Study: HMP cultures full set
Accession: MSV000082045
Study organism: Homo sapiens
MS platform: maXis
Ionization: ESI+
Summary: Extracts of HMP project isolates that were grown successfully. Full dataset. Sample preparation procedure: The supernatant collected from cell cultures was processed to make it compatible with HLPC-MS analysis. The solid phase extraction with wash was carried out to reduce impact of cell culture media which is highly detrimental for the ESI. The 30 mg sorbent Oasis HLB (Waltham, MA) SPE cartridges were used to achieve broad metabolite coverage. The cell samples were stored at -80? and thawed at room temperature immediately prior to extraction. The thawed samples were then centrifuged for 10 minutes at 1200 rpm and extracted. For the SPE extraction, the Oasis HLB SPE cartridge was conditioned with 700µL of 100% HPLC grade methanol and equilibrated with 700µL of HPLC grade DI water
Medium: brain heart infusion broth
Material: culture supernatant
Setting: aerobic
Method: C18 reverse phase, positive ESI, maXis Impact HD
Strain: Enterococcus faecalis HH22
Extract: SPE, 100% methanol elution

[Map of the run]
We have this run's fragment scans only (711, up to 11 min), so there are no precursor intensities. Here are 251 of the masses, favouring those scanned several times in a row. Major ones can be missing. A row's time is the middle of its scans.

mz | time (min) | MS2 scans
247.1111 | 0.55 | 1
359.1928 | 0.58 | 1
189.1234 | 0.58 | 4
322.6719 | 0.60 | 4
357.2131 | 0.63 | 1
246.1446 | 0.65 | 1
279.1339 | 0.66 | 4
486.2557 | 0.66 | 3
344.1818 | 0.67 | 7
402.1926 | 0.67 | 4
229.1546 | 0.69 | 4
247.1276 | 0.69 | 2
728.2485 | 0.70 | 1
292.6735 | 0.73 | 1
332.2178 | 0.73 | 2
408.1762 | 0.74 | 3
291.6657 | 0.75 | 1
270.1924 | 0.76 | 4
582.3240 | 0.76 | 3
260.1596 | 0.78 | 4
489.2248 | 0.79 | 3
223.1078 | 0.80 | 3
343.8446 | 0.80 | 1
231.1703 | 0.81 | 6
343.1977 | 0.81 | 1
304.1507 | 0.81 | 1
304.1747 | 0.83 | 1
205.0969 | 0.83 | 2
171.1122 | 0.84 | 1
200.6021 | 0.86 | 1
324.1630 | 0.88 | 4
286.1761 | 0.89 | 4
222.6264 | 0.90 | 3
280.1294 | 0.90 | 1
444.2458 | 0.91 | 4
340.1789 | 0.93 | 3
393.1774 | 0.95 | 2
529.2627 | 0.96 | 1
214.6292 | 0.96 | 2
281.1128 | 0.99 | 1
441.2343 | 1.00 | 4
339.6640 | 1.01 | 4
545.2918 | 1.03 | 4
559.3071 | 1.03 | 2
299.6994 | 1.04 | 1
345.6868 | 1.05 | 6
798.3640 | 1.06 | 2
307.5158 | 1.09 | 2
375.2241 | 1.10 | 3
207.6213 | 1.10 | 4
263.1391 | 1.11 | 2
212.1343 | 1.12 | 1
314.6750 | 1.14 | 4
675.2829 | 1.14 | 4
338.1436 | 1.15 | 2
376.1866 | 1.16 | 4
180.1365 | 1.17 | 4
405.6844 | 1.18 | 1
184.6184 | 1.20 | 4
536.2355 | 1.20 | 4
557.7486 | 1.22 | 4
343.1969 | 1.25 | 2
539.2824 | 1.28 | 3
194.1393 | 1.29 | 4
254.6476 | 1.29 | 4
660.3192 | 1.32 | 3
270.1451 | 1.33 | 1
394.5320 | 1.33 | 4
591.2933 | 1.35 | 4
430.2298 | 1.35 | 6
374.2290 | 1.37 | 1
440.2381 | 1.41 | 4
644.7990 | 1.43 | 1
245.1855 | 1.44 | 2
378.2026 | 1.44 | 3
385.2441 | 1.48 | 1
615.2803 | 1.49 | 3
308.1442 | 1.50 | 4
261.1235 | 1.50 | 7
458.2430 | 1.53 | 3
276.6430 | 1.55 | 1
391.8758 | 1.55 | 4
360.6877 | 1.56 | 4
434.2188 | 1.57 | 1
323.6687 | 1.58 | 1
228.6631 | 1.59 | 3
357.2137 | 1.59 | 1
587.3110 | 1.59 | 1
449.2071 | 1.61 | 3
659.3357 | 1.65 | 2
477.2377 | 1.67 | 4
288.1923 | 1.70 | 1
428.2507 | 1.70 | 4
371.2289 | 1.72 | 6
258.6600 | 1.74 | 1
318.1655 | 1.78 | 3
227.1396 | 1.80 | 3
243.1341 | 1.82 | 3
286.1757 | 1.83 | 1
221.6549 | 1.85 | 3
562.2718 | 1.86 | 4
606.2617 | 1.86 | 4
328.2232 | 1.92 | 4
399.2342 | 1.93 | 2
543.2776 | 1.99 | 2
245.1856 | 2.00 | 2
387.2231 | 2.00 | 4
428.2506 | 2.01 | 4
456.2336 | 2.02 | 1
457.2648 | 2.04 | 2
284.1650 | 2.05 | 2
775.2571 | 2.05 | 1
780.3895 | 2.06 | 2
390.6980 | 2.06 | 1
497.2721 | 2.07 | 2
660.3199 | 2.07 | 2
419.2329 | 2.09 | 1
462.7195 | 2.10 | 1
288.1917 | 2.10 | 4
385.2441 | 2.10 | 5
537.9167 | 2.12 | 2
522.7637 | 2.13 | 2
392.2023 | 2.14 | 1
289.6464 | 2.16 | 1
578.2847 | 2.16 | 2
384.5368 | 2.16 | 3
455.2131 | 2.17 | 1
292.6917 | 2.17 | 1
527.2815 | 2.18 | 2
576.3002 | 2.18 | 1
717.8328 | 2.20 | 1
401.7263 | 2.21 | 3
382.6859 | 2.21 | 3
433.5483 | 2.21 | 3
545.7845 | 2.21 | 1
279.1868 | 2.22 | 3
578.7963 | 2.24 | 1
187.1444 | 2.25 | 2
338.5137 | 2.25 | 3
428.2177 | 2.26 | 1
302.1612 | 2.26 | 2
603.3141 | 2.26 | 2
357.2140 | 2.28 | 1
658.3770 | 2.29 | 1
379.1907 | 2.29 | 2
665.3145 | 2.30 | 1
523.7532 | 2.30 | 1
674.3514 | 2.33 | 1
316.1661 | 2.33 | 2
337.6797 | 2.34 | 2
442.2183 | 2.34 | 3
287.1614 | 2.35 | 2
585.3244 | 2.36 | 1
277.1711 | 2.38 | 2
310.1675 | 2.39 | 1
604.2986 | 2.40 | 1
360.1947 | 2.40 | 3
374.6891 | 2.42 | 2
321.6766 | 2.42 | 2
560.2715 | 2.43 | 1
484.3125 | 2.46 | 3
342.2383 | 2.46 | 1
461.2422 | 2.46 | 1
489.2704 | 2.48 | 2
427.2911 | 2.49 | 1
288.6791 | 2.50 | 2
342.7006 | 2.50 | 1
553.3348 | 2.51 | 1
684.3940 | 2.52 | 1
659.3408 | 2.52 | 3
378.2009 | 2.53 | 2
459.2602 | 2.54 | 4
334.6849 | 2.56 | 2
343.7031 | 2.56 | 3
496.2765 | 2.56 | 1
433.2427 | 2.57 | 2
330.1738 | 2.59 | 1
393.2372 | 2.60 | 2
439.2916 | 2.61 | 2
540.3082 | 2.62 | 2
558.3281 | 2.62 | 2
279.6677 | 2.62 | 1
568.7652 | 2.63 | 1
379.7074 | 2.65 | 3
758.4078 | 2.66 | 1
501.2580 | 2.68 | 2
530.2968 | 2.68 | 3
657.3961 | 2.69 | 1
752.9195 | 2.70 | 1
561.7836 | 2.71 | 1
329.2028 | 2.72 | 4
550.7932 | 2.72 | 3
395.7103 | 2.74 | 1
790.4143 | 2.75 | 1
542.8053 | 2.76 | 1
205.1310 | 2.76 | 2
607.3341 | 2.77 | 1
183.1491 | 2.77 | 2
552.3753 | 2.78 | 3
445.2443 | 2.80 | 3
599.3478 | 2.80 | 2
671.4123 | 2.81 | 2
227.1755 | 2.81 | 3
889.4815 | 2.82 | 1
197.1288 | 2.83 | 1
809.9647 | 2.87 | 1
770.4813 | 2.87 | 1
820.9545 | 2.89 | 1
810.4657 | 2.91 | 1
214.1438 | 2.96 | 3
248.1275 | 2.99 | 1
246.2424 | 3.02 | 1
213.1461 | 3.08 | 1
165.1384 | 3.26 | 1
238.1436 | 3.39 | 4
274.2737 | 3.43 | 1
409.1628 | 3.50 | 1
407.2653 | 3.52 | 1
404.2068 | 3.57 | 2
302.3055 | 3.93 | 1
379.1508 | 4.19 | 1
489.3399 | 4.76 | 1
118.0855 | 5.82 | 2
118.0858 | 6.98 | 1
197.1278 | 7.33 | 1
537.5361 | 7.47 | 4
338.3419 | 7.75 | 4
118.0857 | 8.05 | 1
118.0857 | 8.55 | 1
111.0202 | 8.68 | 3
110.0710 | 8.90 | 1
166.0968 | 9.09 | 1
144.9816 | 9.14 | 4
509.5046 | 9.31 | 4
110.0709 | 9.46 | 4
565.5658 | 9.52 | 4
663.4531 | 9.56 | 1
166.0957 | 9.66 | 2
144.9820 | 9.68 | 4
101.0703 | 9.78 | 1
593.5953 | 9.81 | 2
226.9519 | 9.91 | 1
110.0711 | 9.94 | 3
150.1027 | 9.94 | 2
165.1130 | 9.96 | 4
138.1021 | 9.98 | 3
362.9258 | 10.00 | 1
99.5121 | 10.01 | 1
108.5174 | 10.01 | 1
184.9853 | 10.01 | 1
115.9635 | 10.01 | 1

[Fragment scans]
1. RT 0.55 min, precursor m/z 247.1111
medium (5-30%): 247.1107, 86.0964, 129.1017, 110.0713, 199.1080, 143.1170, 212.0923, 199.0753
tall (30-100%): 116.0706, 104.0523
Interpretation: [M+H]+ of C10H18N2O3S; probably Methionylproline, CSCCC(N)C(=O)N1CCCC1C(=O)O or a near isomer. Estimated probability 0.72. Class: Carboxylic acids and derivatives. A better scan would help confirm this.
Peaks:
- 247.1107 precursor
- 199.1080 C9H15N2O3+ loss of CH4S
- 143.1170 C7H15N2O+
- 129.1017 C6H13N2O+
- 116.0706 C5H10NO2+
- 104.0523 C4H10NS+
- 86.0964 C5H12N+

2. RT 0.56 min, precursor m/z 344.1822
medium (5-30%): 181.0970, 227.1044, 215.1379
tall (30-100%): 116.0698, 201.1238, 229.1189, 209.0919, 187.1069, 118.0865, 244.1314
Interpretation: Tentatively Glu-Val-Pro, CC(C)C(NC(=O)C(N)CCC(=O)O)C(=O)N1CCCC1C(=O)O or a related isomer (C15H25N3O6, [M+H]+). Estimated probability 0.69. Class: Carboxylic acids and derivatives.
Peaks:
- 229.1189 C10H17N2O4+
- 227.1044 C13H13N3O+•
- 215.1379 C10H19N2O3+
- 209.0919 C10H13N2O3+
- 201.1238 C9H17N2O3+
- 187.1069 C8H15N2O3+
- 181.0970 C9H13N2O2+
- 118.0865 C5H12NO2+
- 116.0698 C5H10NO2+

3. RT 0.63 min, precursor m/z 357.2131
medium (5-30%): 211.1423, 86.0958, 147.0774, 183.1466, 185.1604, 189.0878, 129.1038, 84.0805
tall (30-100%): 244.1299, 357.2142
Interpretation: Tentatively Ile-Pro-Gln, CCC(C)C(N)C(=O)N1CCCC1C(=O)NC(CCC(N)=O)C(=O)O or a related isomer (C16H28N4O5, [M+H]+). Estimated probability 0.52.
Structure candidates for C16H28N4O5 [M+H]+, most likely first:
- 0.26 Ile-Pro-Gln, CCC(C)C(N)C(=O)N1CCCC1C(=O)NC(CCC(N)=O)C(=O)O
- 0.15 Leu-Pro-Gln, CC(C)CC(N)C(=O)N1CCCC1C(=O)NC(CCC(N)=O)C(=O)O
- 0.59 not listed
Peaks:
- 357.2142 precursor
- 211.1423 C11H19N2O2+
- 189.0878 C7H13N2O4+
- 147.0774 C8H9N3+•
- 86.0958 C5H12N+
- 84.0805 C5H10N+

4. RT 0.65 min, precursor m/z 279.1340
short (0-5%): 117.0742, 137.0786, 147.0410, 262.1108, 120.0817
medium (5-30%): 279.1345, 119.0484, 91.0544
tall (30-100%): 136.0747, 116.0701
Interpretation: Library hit: tyrosyl-proline; C14H18N2O4; [M+H]+; NC(Cc1ccc(O)cc1)C(=O)N1CCCC1C(=O)O. (Organic acids and derivatives > Carboxylic acids and derivatives).
Peaks:
- 279.1345 precursor
- 136.0747 C8H10NO+ tyrosine immonium
- 120.0817 C8H10N+ phenylalanine immonium
- 119.0484 C8H7O+
- 116.0701 C5H10NO2+ from *N1CCCC1C(=O)O
- 91.0544 C7H7+ benzyl/tropylium

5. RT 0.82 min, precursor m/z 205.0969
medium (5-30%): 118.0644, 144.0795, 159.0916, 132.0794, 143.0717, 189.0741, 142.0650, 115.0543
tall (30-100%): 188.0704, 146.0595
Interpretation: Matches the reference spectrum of Tryptophan. Formula C11H12N2O2, ion [M+H]+, structure NC(Cc1c[nH]c2ccccc12)C(=O)O. The isomer O=C(O)CNCc1c[nH]c2ccccc12 fits about as well. Class: Organoheterocyclic compounds / Indoles and derivatives.
Peaks:
- 188.0704 C11H10NO2+ loss of NH3
- 159.0916 C10H11N2+ loss of CH2O2
- 146.0595 C9H8NO+ loss of C2H5NO
- 144.0795 C10H10N+ loss of CH3NO2
- 142.0650 C10H8N+ loss of CH5NO2
- 132.0794 C9H10N+ loss of C2H3NO2
- 118.0644 C8H8N+ loss of C3H5NO2
- 115.0543 C9H7+ loss of C2H6N2O2

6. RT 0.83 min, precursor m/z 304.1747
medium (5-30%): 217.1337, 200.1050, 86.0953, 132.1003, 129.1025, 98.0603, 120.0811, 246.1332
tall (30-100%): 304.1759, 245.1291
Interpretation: Tentatively N=C(N)NCCCC1NC(=O)C(Cc2ccccc2)NC1=O or a related isomer (C15H21N5O2, [M+H]+). Estimated probability 0.54.
Peaks:
- 304.1759 precursor
- 245.1291 C14H17N2O2+ loss of CH5N3
- 217.1337 C13H17N2O+ loss of C2H5N3O
- 129.1025 C6H13N2O+
- 120.0811 C8H10N+
- 98.0603 C5H8NO+
- 86.0953 C5H12N+

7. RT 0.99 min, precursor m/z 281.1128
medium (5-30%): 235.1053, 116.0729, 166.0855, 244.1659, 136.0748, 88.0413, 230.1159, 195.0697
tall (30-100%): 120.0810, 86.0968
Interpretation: Tentatively Asp-Phe, NC(CC(=O)O)C(=O)NC(Cc1ccccc1)C(=O)O or a related isomer (C13H16N2O5, [M+H]+). Estimated probability 0.69. Class: Carboxylic acids and derivatives.
Structure candidates for C13H16N2O5 [M+H]+, most likely first:
- 0.34 Asp-Phe, NC(CC(=O)O)C(=O)NC(Cc1ccccc1)C(=O)O
- 0.20 H-phe-asp-oh, NC(Cc1ccccc1)C(=O)NC(CC(=O)O)C(=O)O
- 0.08 beta-aspartyl-phenylalanine, NC(CC(=O)NC(Cc1ccccc1)C(=O)O)C(=O)O
- 0.04 COC(=O)NCC(=O)NC(Cc1ccccc1)C(=O)O
- 0.34 not listed
Peaks:
- 235.1053 C12H15N2O3+ loss of CH2O2
- 166.0855 C9H12NO2+
- 136.0748 C8H10NO+
- 120.0810 C8H10N+
- 86.0968 C5H12N+

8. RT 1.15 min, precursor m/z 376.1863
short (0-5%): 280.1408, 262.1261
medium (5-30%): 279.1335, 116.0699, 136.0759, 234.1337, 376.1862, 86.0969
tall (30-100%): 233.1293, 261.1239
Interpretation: [M+H]+ of C19H25N3O5; probably Pro-Tyr-Pro, O=C(NC(Cc1ccc(O)cc1)C(=O)N1CCCC1C(=O)O)C1CCCN1 or a near isomer. Estimated probability 0.73.
Peaks:
- 376.1862 precursor
- 279.1335 C14H19N2O4+ loss of C5H7NO
- 261.1239 C14H17N2O3+
- 233.1293 C13H17N2O2+
- 136.0759 C8H10NO+
- 116.0699 C5H10NO2+
- 86.0969 C5H12N+

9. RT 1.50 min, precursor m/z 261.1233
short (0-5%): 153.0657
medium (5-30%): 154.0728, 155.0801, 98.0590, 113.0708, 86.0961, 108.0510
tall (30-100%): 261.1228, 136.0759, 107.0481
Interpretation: Tentative: cyclo(tyrosyl-prolyl) (C14H16N2O3, [M+H]+), O=C1C(Cc2ccc(O)cc2)N=C(O)C2CCCN12, or a close isomer. Class: Organic acids and derivatives / Carboxylic acids and derivatives.
Peaks:
- 261.1228 precursor
- 155.0801 C7H11N2O2+
- 154.0728 C7H10N2O2+•
- 153.0657 C7H9N2O2+
- 136.0759 C8H10NO+
- 113.0708 C5H9N2O+
- 107.0481 C7H7O+
- 98.0590 C5H8NO+

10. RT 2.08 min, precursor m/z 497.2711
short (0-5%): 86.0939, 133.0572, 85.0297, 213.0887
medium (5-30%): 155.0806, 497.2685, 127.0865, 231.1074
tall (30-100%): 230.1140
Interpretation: Tentatively CCC(C)C(NC(=O)C1CCCN1C(=O)CN)C(=O)N1CCCC1C(=O)NC(CC(N)=O)C(=O)O or a related isomer (C22H36N6O7, [M+H]+). Estimated probability 0.52. Class: Polypeptides.
Peaks:
- 497.2685 precursor
- 231.1074 C8H15N4O4+
- 155.0806 C7H11N2O2+
- 127.0865 C6H11N2O+

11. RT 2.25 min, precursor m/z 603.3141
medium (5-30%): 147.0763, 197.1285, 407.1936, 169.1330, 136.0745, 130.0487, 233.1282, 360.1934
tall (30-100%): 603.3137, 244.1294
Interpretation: [M+H]+ of C29H42N6O8; probably CC(C)C(N)C(=O)N1CCCC1C(=O)NC(Cc1ccc(O)cc1)C(=O)N1CCCC1C(=O)NC(CCC(N)=O)C(=O)O or a near isomer. Estimated probability 0.76. Class: Polypeptides.
Peaks:
- 603.3137 precursor
- 244.1294 C10H18N3O4+
- 233.1282 C13H17N2O2+
- 197.1285 C10H17N2O2+
- 169.1330 C9H17N2O+
- 147.0763 C5H11N2O3+
- 136.0745 C8H10NO+
- 130.0487 C5H8NO3+

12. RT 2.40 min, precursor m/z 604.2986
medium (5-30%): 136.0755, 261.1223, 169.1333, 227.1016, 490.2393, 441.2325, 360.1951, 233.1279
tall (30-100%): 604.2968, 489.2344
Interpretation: [M+H]+ of C29H41N5O9; probably beta-casochemotide-1, CC(C)C(NC(=O)C1CCCN1C(=O)C(N)Cc1ccc(O)cc1)C(=O)NC(CCC(=O)O)C(=O)N1CCCC1C(=O)O or a near isomer. Estimated probability 0.76. Class: Polypeptides.
Peaks:
- 604.2968 precursor
- 489.2344 C24H33N4O7+
- 441.2325 C20H33N4O7+
- 261.1223 C14H17N2O3+
- 233.1279 C13H17N2O2+
- 227.1016 C10H15N2O4+
- 169.1333 C9H17N2O+
- 136.0755 C8H10NO+

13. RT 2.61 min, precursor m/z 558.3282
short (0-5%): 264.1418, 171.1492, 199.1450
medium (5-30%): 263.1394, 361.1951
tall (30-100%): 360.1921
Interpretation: [M+H]+ of C29H43N5O6; probably CC(C)C(N)C(=O)NC(C(=O)N1CCCC1C(=O)N1CCCC1C(=O)NC(Cc1ccccc1)C(=O)O)C(C)C or a near isomer. Estimated probability 0.78. Class: Polypeptides.
Peaks:
- 360.1921 C19H26N3O4+
- 263.1394 C14H19N2O3+

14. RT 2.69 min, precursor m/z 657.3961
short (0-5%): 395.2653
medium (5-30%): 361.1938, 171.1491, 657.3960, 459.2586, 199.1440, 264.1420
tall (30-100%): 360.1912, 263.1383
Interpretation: [M+H]+ of C34H52N6O7; probably CC(C)C(N)C(=O)NC(C(=O)NC(C(=O)N1CCCC1C(=O)N1CCCC1C(=O)NC(Cc1ccccc1)C(=O)O)C(C)C)C(C)C or a near isomer. Estimated probability 0.72. Class: Polypeptides.
Peaks:
- 657.3960 precursor
- 459.2586 C24H35N4O5+
- 360.1912 C19H26N3O4+
- 263.1383 C14H19N2O3+
- 199.1440 C10H19N2O2+
- 171.1491 C9H19N2O+

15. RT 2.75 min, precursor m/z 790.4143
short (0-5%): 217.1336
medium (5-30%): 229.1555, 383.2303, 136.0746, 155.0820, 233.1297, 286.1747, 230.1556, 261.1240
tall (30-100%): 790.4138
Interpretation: [M+H]+ of C41H55N7O9; probably CCC(C)C(NC(=O)C1CCCN1C(=O)CNC(=O)C1CCCN1C(=O)C(Cc1ccccc1)NC(=O)C1CCCN1C(=O)C(N)Cc1ccc(O)cc1)C(=O)O or a near isomer. Estimated probability 0.71.
Peaks:
- 790.4138 precursor
- 261.1240 C14H17N2O3+
- 229.1555 C11H21N2O3+
- 217.1336 C13H17N2O+
- 155.0820 C7H11N2O2+
- 136.0746 C8H10NO+

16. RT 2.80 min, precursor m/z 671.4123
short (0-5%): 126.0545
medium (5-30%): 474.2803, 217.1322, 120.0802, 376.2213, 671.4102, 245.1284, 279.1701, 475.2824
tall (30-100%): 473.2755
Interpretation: Tentatively CC(C)CC(NC(=O)C(Cc1ccccc1)NC(=O)C1CCCN1C(=O)C1CCCN1C(=O)C(NC(=O)C(N)C(C)C)C(C)C)C(=O)O or a related isomer (C35H54N6O7, [M+H]+). Estimated probability 0.57. Class: Polypeptides.
Peaks:
- 671.4102 precursor
- 473.2755 C25H37N4O5+
- 376.2213 C20H30N3O4+
- 279.1701 C15H23N2O3+
- 245.1284 C14H17N2O2+
- 217.1322 C13H17N2O+
- 120.0802 C8H10N+

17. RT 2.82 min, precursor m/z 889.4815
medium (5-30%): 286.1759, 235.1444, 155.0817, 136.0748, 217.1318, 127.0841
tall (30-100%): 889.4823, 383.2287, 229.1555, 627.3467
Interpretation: Tentatively CCC(C)C(NC(=O)C1CCCN1C(=O)CNC(=O)C1CCCN1C(=O)C(Cc1ccccc1)NC(=O)C1CCCN1C(=O)C(Cc1ccc(O)cc1)NC(=O)C(N)C(C)C)C(=O)O or a related isomer (C46H64N8O10, [M+H]+). Estimated probability 0.51. Class: Carboxylic acids and derivatives.
Structure candidates for C46H64N8O10 [M+H]+, most likely first:
- 0.37 CCC(C)C(NC(=O)C1CCCN1C(=O)CNC(=O)C1CCCN1C(=O)C(Cc1ccccc1)NC(=O)C1CCCN1C(=O)C(Cc1ccc(O)cc1)NC(=O)C(N)C(C)C)C(=O)O
- 0.03 CCC(C)C(NC(=O)C1CCCN1C(=O)CNC(=O)C1CCCN1C(=O)C(Cc1ccccc1)NC(=O)C1CCCN1C(=O)C(NC(=O)C(N)Cc1ccc(O)cc1)C(C)C)C(=O)O (in silico)
- 0.60 not listed
Peaks:
- 889.4823 precursor
- 235.1444 C13H19N2O2+
- 229.1555 C11H21N2O3+
- 155.0817 C7H11N2O2+
- 136.0748 C8H10NO+

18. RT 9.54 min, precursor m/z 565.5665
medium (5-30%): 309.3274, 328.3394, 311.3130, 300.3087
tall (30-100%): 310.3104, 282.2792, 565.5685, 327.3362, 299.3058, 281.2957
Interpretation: [M+H]+ of C36H72N2O2; probably N-[2-(hexadecanoylamino)ethyl]octadecanamide, CCCCCCCCCCCCCCCCCC(=O)NCCNC(=O)CCCCCCCCCCCCCCC or a near isomer. Estimated probability 0.73. Class: Fatty Acyls.
Peaks:
- 565.5685 precursor
- 327.3362 C20H43N2O+
- 310.3104 C20H40NO+
- 309.3274 C20H41N2+
- 299.3058 C18H39N2O+
- 282.2792 C18H36NO+
- 281.2957 C18H37N2+

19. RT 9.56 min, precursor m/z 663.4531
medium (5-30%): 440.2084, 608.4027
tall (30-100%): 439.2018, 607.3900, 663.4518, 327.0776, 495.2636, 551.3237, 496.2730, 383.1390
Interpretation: Formula C42H63O4P, ion [M+H]+. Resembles Tris(2,4-di-tert-butylphenyl)phosphate (CC(C)(C)c1ccc(OP(=O)(Oc2ccc(C(C)(C)C)cc2C(C)(C)C)Oc2ccc(C(C)(C)C)cc2C(C)(C)C)c(C(C)(C)C)c1) but not peak for peak; possibly an isomer. Compound class: Organic acids and derivatives / Organic phosphoric acids and derivatives.
Peaks:
- 663.4518 precursor
- 607.3900 C38H56O4P+ loss of C4H8
- 496.2730 C30H41O4P+•
- 495.2636 C30H40O4P+
- 440.2084 C26H33O4P+•
- 439.2018 C26H32O4P+
- 383.1390 C22H24O4P+

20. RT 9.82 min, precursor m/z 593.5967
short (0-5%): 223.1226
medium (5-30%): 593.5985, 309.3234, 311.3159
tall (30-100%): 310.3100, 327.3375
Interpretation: [M+H]+ of C38H76N2O2; probably CCCCCCCCCCCCCCCCCC(=O)NCCNC(=O)CCCCCCCCCCCCCCCCC or a near isomer. Estimated probability 0.73. Class: Fatty Acyls.
Peaks:
- 593.5985 precursor
- 327.3375 C20H43N2O+
- 310.3100 C20H40NO+
- 309.3234 C20H41N2+

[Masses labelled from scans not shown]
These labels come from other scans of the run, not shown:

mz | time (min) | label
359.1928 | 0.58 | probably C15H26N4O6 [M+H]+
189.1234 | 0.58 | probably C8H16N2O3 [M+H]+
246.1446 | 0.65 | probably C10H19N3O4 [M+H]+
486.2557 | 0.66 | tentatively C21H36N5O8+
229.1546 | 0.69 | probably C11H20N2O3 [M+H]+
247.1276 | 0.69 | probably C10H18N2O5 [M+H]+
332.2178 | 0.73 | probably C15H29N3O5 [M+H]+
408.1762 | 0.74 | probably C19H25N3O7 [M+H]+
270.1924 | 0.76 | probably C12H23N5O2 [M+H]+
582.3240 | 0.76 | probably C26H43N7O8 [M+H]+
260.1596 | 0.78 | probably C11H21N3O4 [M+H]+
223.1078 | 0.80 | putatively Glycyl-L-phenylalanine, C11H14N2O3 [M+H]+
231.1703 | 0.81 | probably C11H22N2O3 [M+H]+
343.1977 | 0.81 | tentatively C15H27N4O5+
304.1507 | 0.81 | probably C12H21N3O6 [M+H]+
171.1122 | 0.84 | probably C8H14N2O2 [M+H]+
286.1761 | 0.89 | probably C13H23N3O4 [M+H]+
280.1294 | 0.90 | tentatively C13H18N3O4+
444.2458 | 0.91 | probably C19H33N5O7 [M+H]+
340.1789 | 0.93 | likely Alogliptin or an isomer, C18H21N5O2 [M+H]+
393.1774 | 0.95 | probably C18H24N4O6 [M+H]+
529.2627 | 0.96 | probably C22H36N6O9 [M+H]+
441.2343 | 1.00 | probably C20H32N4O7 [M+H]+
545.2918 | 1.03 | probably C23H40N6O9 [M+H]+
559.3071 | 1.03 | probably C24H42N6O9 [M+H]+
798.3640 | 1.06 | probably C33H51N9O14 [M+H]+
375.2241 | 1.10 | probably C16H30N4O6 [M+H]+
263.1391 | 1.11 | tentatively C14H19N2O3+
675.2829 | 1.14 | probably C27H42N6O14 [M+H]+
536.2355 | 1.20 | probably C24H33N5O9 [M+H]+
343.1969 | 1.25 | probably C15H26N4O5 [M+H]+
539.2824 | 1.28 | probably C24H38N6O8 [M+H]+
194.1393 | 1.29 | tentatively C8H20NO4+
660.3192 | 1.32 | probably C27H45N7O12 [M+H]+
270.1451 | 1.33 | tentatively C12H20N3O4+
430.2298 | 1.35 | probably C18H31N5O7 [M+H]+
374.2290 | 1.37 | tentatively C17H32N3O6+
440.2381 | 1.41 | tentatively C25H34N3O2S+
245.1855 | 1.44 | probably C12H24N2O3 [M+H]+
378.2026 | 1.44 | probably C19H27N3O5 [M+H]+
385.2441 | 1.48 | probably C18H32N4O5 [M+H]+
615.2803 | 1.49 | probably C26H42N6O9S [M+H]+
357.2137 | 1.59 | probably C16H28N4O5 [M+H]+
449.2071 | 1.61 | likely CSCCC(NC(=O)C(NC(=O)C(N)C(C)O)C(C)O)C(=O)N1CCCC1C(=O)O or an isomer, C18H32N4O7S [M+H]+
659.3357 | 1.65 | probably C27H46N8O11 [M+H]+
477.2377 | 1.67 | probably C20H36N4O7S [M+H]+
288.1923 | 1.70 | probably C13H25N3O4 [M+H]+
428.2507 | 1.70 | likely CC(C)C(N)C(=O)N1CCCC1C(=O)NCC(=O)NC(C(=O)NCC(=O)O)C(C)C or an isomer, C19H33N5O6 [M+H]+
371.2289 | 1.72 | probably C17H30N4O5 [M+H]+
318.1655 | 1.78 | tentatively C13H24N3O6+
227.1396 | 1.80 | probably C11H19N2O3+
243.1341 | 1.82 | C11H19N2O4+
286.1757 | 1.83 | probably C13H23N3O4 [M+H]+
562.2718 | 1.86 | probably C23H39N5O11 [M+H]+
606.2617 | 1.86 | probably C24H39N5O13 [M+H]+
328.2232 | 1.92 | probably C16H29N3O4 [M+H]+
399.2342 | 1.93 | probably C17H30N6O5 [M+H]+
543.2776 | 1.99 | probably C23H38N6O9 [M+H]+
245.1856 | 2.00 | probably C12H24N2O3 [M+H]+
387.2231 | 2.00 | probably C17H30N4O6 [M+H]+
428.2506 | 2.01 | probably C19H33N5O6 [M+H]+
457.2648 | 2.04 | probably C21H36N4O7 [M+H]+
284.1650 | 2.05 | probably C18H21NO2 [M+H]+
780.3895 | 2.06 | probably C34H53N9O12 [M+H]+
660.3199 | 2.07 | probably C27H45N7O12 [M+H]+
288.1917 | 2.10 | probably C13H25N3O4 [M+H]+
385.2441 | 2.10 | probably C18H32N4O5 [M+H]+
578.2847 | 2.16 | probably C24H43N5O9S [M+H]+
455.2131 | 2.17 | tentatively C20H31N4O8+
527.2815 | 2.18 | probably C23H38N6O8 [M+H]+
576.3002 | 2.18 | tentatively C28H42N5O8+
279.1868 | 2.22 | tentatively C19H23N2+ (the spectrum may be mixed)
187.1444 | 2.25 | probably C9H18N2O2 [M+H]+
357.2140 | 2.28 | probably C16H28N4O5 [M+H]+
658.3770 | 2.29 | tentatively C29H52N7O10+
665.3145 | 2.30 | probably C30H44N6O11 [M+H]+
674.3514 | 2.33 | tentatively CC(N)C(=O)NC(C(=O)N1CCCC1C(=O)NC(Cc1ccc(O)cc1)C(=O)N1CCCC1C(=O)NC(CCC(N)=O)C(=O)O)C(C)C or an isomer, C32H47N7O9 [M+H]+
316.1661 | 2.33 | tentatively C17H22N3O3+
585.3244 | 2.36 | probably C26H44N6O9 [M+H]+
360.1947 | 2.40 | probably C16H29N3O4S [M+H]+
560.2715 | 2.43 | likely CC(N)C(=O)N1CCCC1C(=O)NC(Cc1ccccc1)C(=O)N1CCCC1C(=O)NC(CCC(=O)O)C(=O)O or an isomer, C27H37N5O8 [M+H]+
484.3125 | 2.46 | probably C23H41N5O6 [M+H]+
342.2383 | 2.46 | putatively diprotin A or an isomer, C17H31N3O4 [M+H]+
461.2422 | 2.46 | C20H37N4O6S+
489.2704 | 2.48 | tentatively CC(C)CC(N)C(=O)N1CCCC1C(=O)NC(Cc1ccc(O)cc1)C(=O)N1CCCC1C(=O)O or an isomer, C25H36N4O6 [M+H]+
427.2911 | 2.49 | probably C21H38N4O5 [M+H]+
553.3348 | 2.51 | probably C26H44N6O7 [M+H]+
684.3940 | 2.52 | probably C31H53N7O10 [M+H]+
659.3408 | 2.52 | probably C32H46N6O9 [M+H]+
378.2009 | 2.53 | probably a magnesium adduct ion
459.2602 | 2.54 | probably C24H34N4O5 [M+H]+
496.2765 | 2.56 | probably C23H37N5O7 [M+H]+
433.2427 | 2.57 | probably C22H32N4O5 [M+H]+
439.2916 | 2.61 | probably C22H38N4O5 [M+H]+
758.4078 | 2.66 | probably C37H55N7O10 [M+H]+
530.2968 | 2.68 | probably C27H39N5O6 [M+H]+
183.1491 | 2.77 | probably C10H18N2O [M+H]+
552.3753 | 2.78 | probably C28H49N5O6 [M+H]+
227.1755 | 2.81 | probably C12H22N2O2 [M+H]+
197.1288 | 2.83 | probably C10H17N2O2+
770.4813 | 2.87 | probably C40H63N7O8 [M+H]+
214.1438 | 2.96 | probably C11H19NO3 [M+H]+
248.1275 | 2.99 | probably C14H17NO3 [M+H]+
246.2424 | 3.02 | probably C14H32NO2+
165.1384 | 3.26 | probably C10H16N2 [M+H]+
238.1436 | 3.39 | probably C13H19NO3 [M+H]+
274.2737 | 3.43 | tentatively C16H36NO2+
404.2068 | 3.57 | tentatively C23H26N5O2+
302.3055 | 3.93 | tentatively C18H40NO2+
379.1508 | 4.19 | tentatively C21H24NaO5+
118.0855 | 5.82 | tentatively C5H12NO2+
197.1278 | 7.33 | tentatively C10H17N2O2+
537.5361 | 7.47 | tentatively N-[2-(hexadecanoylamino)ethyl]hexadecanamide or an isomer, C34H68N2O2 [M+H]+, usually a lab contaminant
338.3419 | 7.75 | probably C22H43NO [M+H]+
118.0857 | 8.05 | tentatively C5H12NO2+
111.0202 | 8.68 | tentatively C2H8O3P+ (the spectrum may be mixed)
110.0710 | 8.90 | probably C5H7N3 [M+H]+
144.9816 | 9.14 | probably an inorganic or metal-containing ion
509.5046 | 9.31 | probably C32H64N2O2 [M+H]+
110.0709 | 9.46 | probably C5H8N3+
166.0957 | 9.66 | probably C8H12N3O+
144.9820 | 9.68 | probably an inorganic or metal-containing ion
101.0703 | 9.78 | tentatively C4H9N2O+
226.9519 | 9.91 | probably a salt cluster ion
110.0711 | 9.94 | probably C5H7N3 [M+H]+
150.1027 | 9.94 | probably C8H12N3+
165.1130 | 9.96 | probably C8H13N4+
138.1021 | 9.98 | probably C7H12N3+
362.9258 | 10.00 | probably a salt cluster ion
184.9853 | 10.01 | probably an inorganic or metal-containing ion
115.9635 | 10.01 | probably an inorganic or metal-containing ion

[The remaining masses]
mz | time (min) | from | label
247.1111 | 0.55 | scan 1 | likely Methionylproline or an isomer, C10H18N2O3S [M+H]+
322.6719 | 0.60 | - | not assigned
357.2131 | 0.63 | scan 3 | tentatively Ile-Pro-Gln or an isomer, C16H28N4O5 [M+H]+
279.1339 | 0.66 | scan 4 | putatively tyrosyl-proline, C14H18N2O4 [M+H]+
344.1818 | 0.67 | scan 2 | tentatively Glu-Val-Pro or an isomer, C15H25N3O6 [M+H]+
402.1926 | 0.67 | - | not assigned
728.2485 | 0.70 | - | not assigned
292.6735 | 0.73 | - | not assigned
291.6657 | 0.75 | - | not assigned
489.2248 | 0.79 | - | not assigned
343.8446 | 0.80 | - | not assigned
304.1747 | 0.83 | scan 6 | tentatively N=C(N)NCCCC1NC(=O)C(Cc2ccccc2)NC1=O or an isomer, C15H21N5O2 [M+H]+
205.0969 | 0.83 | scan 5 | putatively Tryptophan or an isomer, C11H12N2O2 [M+H]+
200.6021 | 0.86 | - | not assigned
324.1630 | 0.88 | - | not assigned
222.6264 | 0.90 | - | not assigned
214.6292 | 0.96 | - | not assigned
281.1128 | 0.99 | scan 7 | tentatively Asp-Phe or an isomer, C13H16N2O5 [M+H]+
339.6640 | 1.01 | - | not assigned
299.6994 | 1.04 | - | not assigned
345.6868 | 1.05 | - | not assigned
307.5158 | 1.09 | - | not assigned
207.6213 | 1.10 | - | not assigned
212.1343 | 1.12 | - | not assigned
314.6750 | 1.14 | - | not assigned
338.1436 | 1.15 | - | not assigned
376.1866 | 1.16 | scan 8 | likely Pro-Tyr-Pro or an isomer, C19H25N3O5 [M+H]+
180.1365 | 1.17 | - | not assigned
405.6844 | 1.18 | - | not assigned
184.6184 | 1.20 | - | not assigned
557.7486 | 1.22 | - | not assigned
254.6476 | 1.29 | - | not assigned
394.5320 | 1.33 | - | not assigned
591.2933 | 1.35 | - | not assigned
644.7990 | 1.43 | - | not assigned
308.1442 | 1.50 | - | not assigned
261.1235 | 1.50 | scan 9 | tentatively cyclo(tyrosyl-prolyl) or an isomer, C14H16N2O3 [M+H]+
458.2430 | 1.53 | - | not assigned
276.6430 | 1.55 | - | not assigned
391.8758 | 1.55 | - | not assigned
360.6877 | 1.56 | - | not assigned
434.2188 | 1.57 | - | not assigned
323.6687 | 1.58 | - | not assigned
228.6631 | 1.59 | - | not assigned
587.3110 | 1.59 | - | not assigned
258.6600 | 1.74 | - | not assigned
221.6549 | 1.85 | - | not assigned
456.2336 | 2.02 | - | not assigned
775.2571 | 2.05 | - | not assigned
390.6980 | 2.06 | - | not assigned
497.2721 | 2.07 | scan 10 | tentatively CCC(C)C(NC(=O)C1CCCN1C(=O)CN)C(=O)N1CCCC1C(=O)NC(CC(N)=O)C(=O)O or an isomer, C22H36N6O7 [M+H]+
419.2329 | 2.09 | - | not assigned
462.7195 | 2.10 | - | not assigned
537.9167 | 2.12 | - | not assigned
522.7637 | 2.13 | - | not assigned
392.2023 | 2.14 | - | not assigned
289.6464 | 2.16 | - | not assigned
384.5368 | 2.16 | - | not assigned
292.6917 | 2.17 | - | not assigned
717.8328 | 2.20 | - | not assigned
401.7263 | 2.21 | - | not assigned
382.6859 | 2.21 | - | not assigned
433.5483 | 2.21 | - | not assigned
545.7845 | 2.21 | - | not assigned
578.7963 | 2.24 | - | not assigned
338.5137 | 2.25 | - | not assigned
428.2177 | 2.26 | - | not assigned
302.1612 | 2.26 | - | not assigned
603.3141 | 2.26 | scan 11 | likely CC(C)C(N)C(=O)N1CCCC1C(=O)NC(Cc1ccc(O)cc1)C(=O)N1CCCC1C(=O)NC(CCC(N)=O)C(=O)O or an isomer, C29H42N6O8 [M+H]+
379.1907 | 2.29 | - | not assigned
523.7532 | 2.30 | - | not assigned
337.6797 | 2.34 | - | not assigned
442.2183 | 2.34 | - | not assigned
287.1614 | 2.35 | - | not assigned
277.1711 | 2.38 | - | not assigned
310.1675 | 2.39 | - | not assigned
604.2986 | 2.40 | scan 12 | likely beta-casochemotide-1 or an isomer, C29H41N5O9 [M+H]+
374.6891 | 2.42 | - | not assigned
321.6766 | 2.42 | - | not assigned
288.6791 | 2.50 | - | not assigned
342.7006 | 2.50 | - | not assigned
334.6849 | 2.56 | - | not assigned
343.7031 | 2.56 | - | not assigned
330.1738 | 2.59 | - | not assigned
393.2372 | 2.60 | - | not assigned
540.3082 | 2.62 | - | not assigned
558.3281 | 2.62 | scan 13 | likely CC(C)C(N)C(=O)NC(C(=O)N1CCCC1C(=O)N1CCCC1C(=O)NC(Cc1ccccc1)C(=O)O)C(C)C or an isomer, C29H43N5O6 [M+H]+
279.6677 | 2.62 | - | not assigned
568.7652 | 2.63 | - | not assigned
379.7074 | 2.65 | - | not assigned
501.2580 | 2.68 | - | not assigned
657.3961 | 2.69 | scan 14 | likely CC(C)C(N)C(=O)NC(C(=O)NC(C(=O)N1CCCC1C(=O)N1CCCC1C(=O)NC(Cc1ccccc1)C(=O)O)C(C)C)C(C)C or an isomer, C34H52N6O7 [M+H]+
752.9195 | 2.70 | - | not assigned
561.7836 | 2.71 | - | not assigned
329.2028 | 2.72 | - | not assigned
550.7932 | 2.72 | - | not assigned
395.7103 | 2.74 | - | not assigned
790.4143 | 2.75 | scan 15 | likely CCC(C)C(NC(=O)C1CCCN1C(=O)CNC(=O)C1CCCN1C(=O)C(Cc1ccccc1)NC(=O)C1CCCN1C(=O)C(N)Cc1ccc(O)cc1)C(=O)O or an isomer, C41H55N7O9 [M+H]+
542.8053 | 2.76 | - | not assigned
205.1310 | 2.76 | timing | probably [M+Na]+ of the molecule that gives 183.1491 (C10H18N2O)
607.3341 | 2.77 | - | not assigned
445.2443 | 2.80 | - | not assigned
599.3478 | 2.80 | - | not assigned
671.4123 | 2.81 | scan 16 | tentatively CC(C)CC(NC(=O)C(Cc1ccccc1)NC(=O)C1CCCN1C(=O)C1CCCN1C(=O)C(NC(=O)C(N)C(C)C)C(C)C)C(=O)O or an isomer, C35H54N6O7 [M+H]+
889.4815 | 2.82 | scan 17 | tentatively CCC(C)C(NC(=O)C1CCCN1C(=O)CNC(=O)C1CCCN1C(=O)C(Cc1ccccc1)NC(=O)C1CCCN1C(=O)C(Cc1ccc(O)cc1)NC(=O)C(N)C(C)C)C(=O)O or an isomer, C46H64N8O10 [M+H]+
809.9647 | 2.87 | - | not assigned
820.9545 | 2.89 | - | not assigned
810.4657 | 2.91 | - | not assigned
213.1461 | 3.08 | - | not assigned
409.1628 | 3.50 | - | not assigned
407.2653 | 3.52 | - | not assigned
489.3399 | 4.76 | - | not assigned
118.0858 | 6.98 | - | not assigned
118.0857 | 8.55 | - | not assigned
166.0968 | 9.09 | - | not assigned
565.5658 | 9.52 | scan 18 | likely N-[2-(hexadecanoylamino)ethyl]octadecanamide or an isomer, C36H72N2O2 [M+H]+, usually a lab contaminant
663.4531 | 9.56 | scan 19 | tentatively Tris(2,4-di-tert-butylphenyl)phosphate or an isomer, C42H63O4P [M+H]+, usually a lab contaminant
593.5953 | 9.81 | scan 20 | likely CCCCCCCCCCCCCCCCCC(=O)NCCNC(=O)CCCCCCCCCCCCCCCCC or an isomer, C38H76N2O2 [M+H]+, usually a lab contaminant
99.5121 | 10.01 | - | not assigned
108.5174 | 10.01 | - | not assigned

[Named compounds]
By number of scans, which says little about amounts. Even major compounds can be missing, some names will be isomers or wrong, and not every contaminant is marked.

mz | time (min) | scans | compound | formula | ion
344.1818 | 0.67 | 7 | tentatively Glu-Val-Pro or an isomer | C15H25N3O6 | [M+H]+
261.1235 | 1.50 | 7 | tentatively cyclo(tyrosyl-prolyl) or an isomer | C14H16N2O3 | [M+H]+
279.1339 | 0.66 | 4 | putatively tyrosyl-proline | C14H18N2O4 | [M+H]+
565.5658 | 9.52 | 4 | likely N-[2-(hexadecanoylamino)ethyl]octadecanamide or an isomer, usually a lab contaminant | C36H72N2O2 | [M+H]+
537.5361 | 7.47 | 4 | tentatively N-[2-(hexadecanoylamino)ethyl]hexadecanamide or an isomer, usually a lab contaminant | C34H68N2O2 | [M+H]+
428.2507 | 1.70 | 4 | likely CC(C)C(N)C(=O)N1CCCC1C(=O)NCC(=O)NC(C(=O)NCC(=O)O)C(C)C or an isomer | C19H33N5O6 | [M+H]+
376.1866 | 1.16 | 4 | likely Pro-Tyr-Pro or an isomer | C19H25N3O5 | [M+H]+
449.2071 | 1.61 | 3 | likely CSCCC(NC(=O)C(NC(=O)C(N)C(C)O)C(C)O)C(=O)N1CCCC1C(=O)O or an isomer | C18H32N4O7S | [M+H]+
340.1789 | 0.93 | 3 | likely Alogliptin or an isomer | C18H21N5O2 | [M+H]+
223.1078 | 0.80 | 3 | putatively Glycyl-L-phenylalanine | C11H14N2O3 | [M+H]+
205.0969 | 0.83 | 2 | putatively Tryptophan or an isomer | C11H12N2O2 | [M+H]+
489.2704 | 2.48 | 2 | tentatively CC(C)CC(N)C(=O)N1CCCC1C(=O)NC(Cc1ccc(O)cc1)C(=O)N1CCCC1C(=O)O or an isomer | C25H36N4O6 | [M+H]+
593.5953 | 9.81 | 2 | likely CCCCCCCCCCCCCCCCCC(=O)NCCNC(=O)CCCCCCCCCCCCCCCCC or an isomer, usually a lab contaminant | C38H76N2O2 | [M+H]+
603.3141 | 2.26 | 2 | likely CC(C)C(N)C(=O)N1CCCC1C(=O)NC(Cc1ccc(O)cc1)C(=O)N1CCCC1C(=O)NC(CCC(N)=O)C(=O)O or an isomer | C29H42N6O8 | [M+H]+
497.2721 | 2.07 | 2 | tentatively CCC(C)C(NC(=O)C1CCCN1C(=O)CN)C(=O)N1CCCC1C(=O)NC(CC(N)=O)C(=O)O or an isomer | C22H36N6O7 | [M+H]+
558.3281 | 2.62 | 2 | likely CC(C)C(N)C(=O)NC(C(=O)N1CCCC1C(=O)N1CCCC1C(=O)NC(Cc1ccccc1)C(=O)O)C(C)C or an isomer | C29H43N5O6 | [M+H]+
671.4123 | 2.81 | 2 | tentatively CC(C)CC(NC(=O)C(Cc1ccccc1)NC(=O)C1CCCN1C(=O)C1CCCN1C(=O)C(NC(=O)C(N)C(C)C)C(C)C)C(=O)O or an isomer | C35H54N6O7 | [M+H]+
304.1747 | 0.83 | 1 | tentatively N=C(N)NCCCC1NC(=O)C(Cc2ccccc2)NC1=O or an isomer | C15H21N5O2 | [M+H]+
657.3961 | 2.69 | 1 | likely CC(C)C(N)C(=O)NC(C(=O)NC(C(=O)N1CCCC1C(=O)N1CCCC1C(=O)NC(Cc1ccccc1)C(=O)O)C(C)C)C(C)C or an isomer | C34H52N6O7 | [M+H]+
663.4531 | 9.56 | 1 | tentatively Tris(2,4-di-tert-butylphenyl)phosphate or an isomer, usually a lab contaminant | C42H63O4P | [M+H]+
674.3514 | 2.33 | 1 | tentatively CC(N)C(=O)NC(C(=O)N1CCCC1C(=O)NC(Cc1ccc(O)cc1)C(=O)N1CCCC1C(=O)NC(CCC(N)=O)C(=O)O)C(C)C or an isomer | C32H47N7O9 | [M+H]+
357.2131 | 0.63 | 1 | tentatively Ile-Pro-Gln or an isomer | C16H28N4O5 | [M+H]+
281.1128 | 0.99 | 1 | tentatively Asp-Phe or an isomer | C13H16N2O5 | [M+H]+
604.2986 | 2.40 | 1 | likely beta-casochemotide-1 or an isomer | C29H41N5O9 | [M+H]+
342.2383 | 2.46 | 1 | putatively diprotin A or an isomer | C17H31N3O4 | [M+H]+
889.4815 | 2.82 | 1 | tentatively CCC(C)C(NC(=O)C1CCCN1C(=O)CNC(=O)C1CCCN1C(=O)C(Cc1ccccc1)NC(=O)C1CCCN1C(=O)C(Cc1ccc(O)cc1)NC(=O)C(N)C(C)C)C(=O)O or an isomer | C46H64N8O10 | [M+H]+
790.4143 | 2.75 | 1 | likely CCC(C)C(NC(=O)C1CCCN1C(=O)CNC(=O)C1CCCN1C(=O)C(Cc1ccccc1)NC(=O)C1CCCN1C(=O)C(N)Cc1ccc(O)cc1)C(=O)O or an isomer | C41H55N7O9 | [M+H]+
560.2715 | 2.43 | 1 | likely CC(N)C(=O)N1CCCC1C(=O)NC(Cc1ccccc1)C(=O)N1CCCC1C(=O)NC(CCC(=O)O)C(=O)O or an isomer | C27H37N5O8 | [M+H]+
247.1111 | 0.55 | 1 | likely Methionylproline or an isomer | C10H18N2O3S | [M+H]+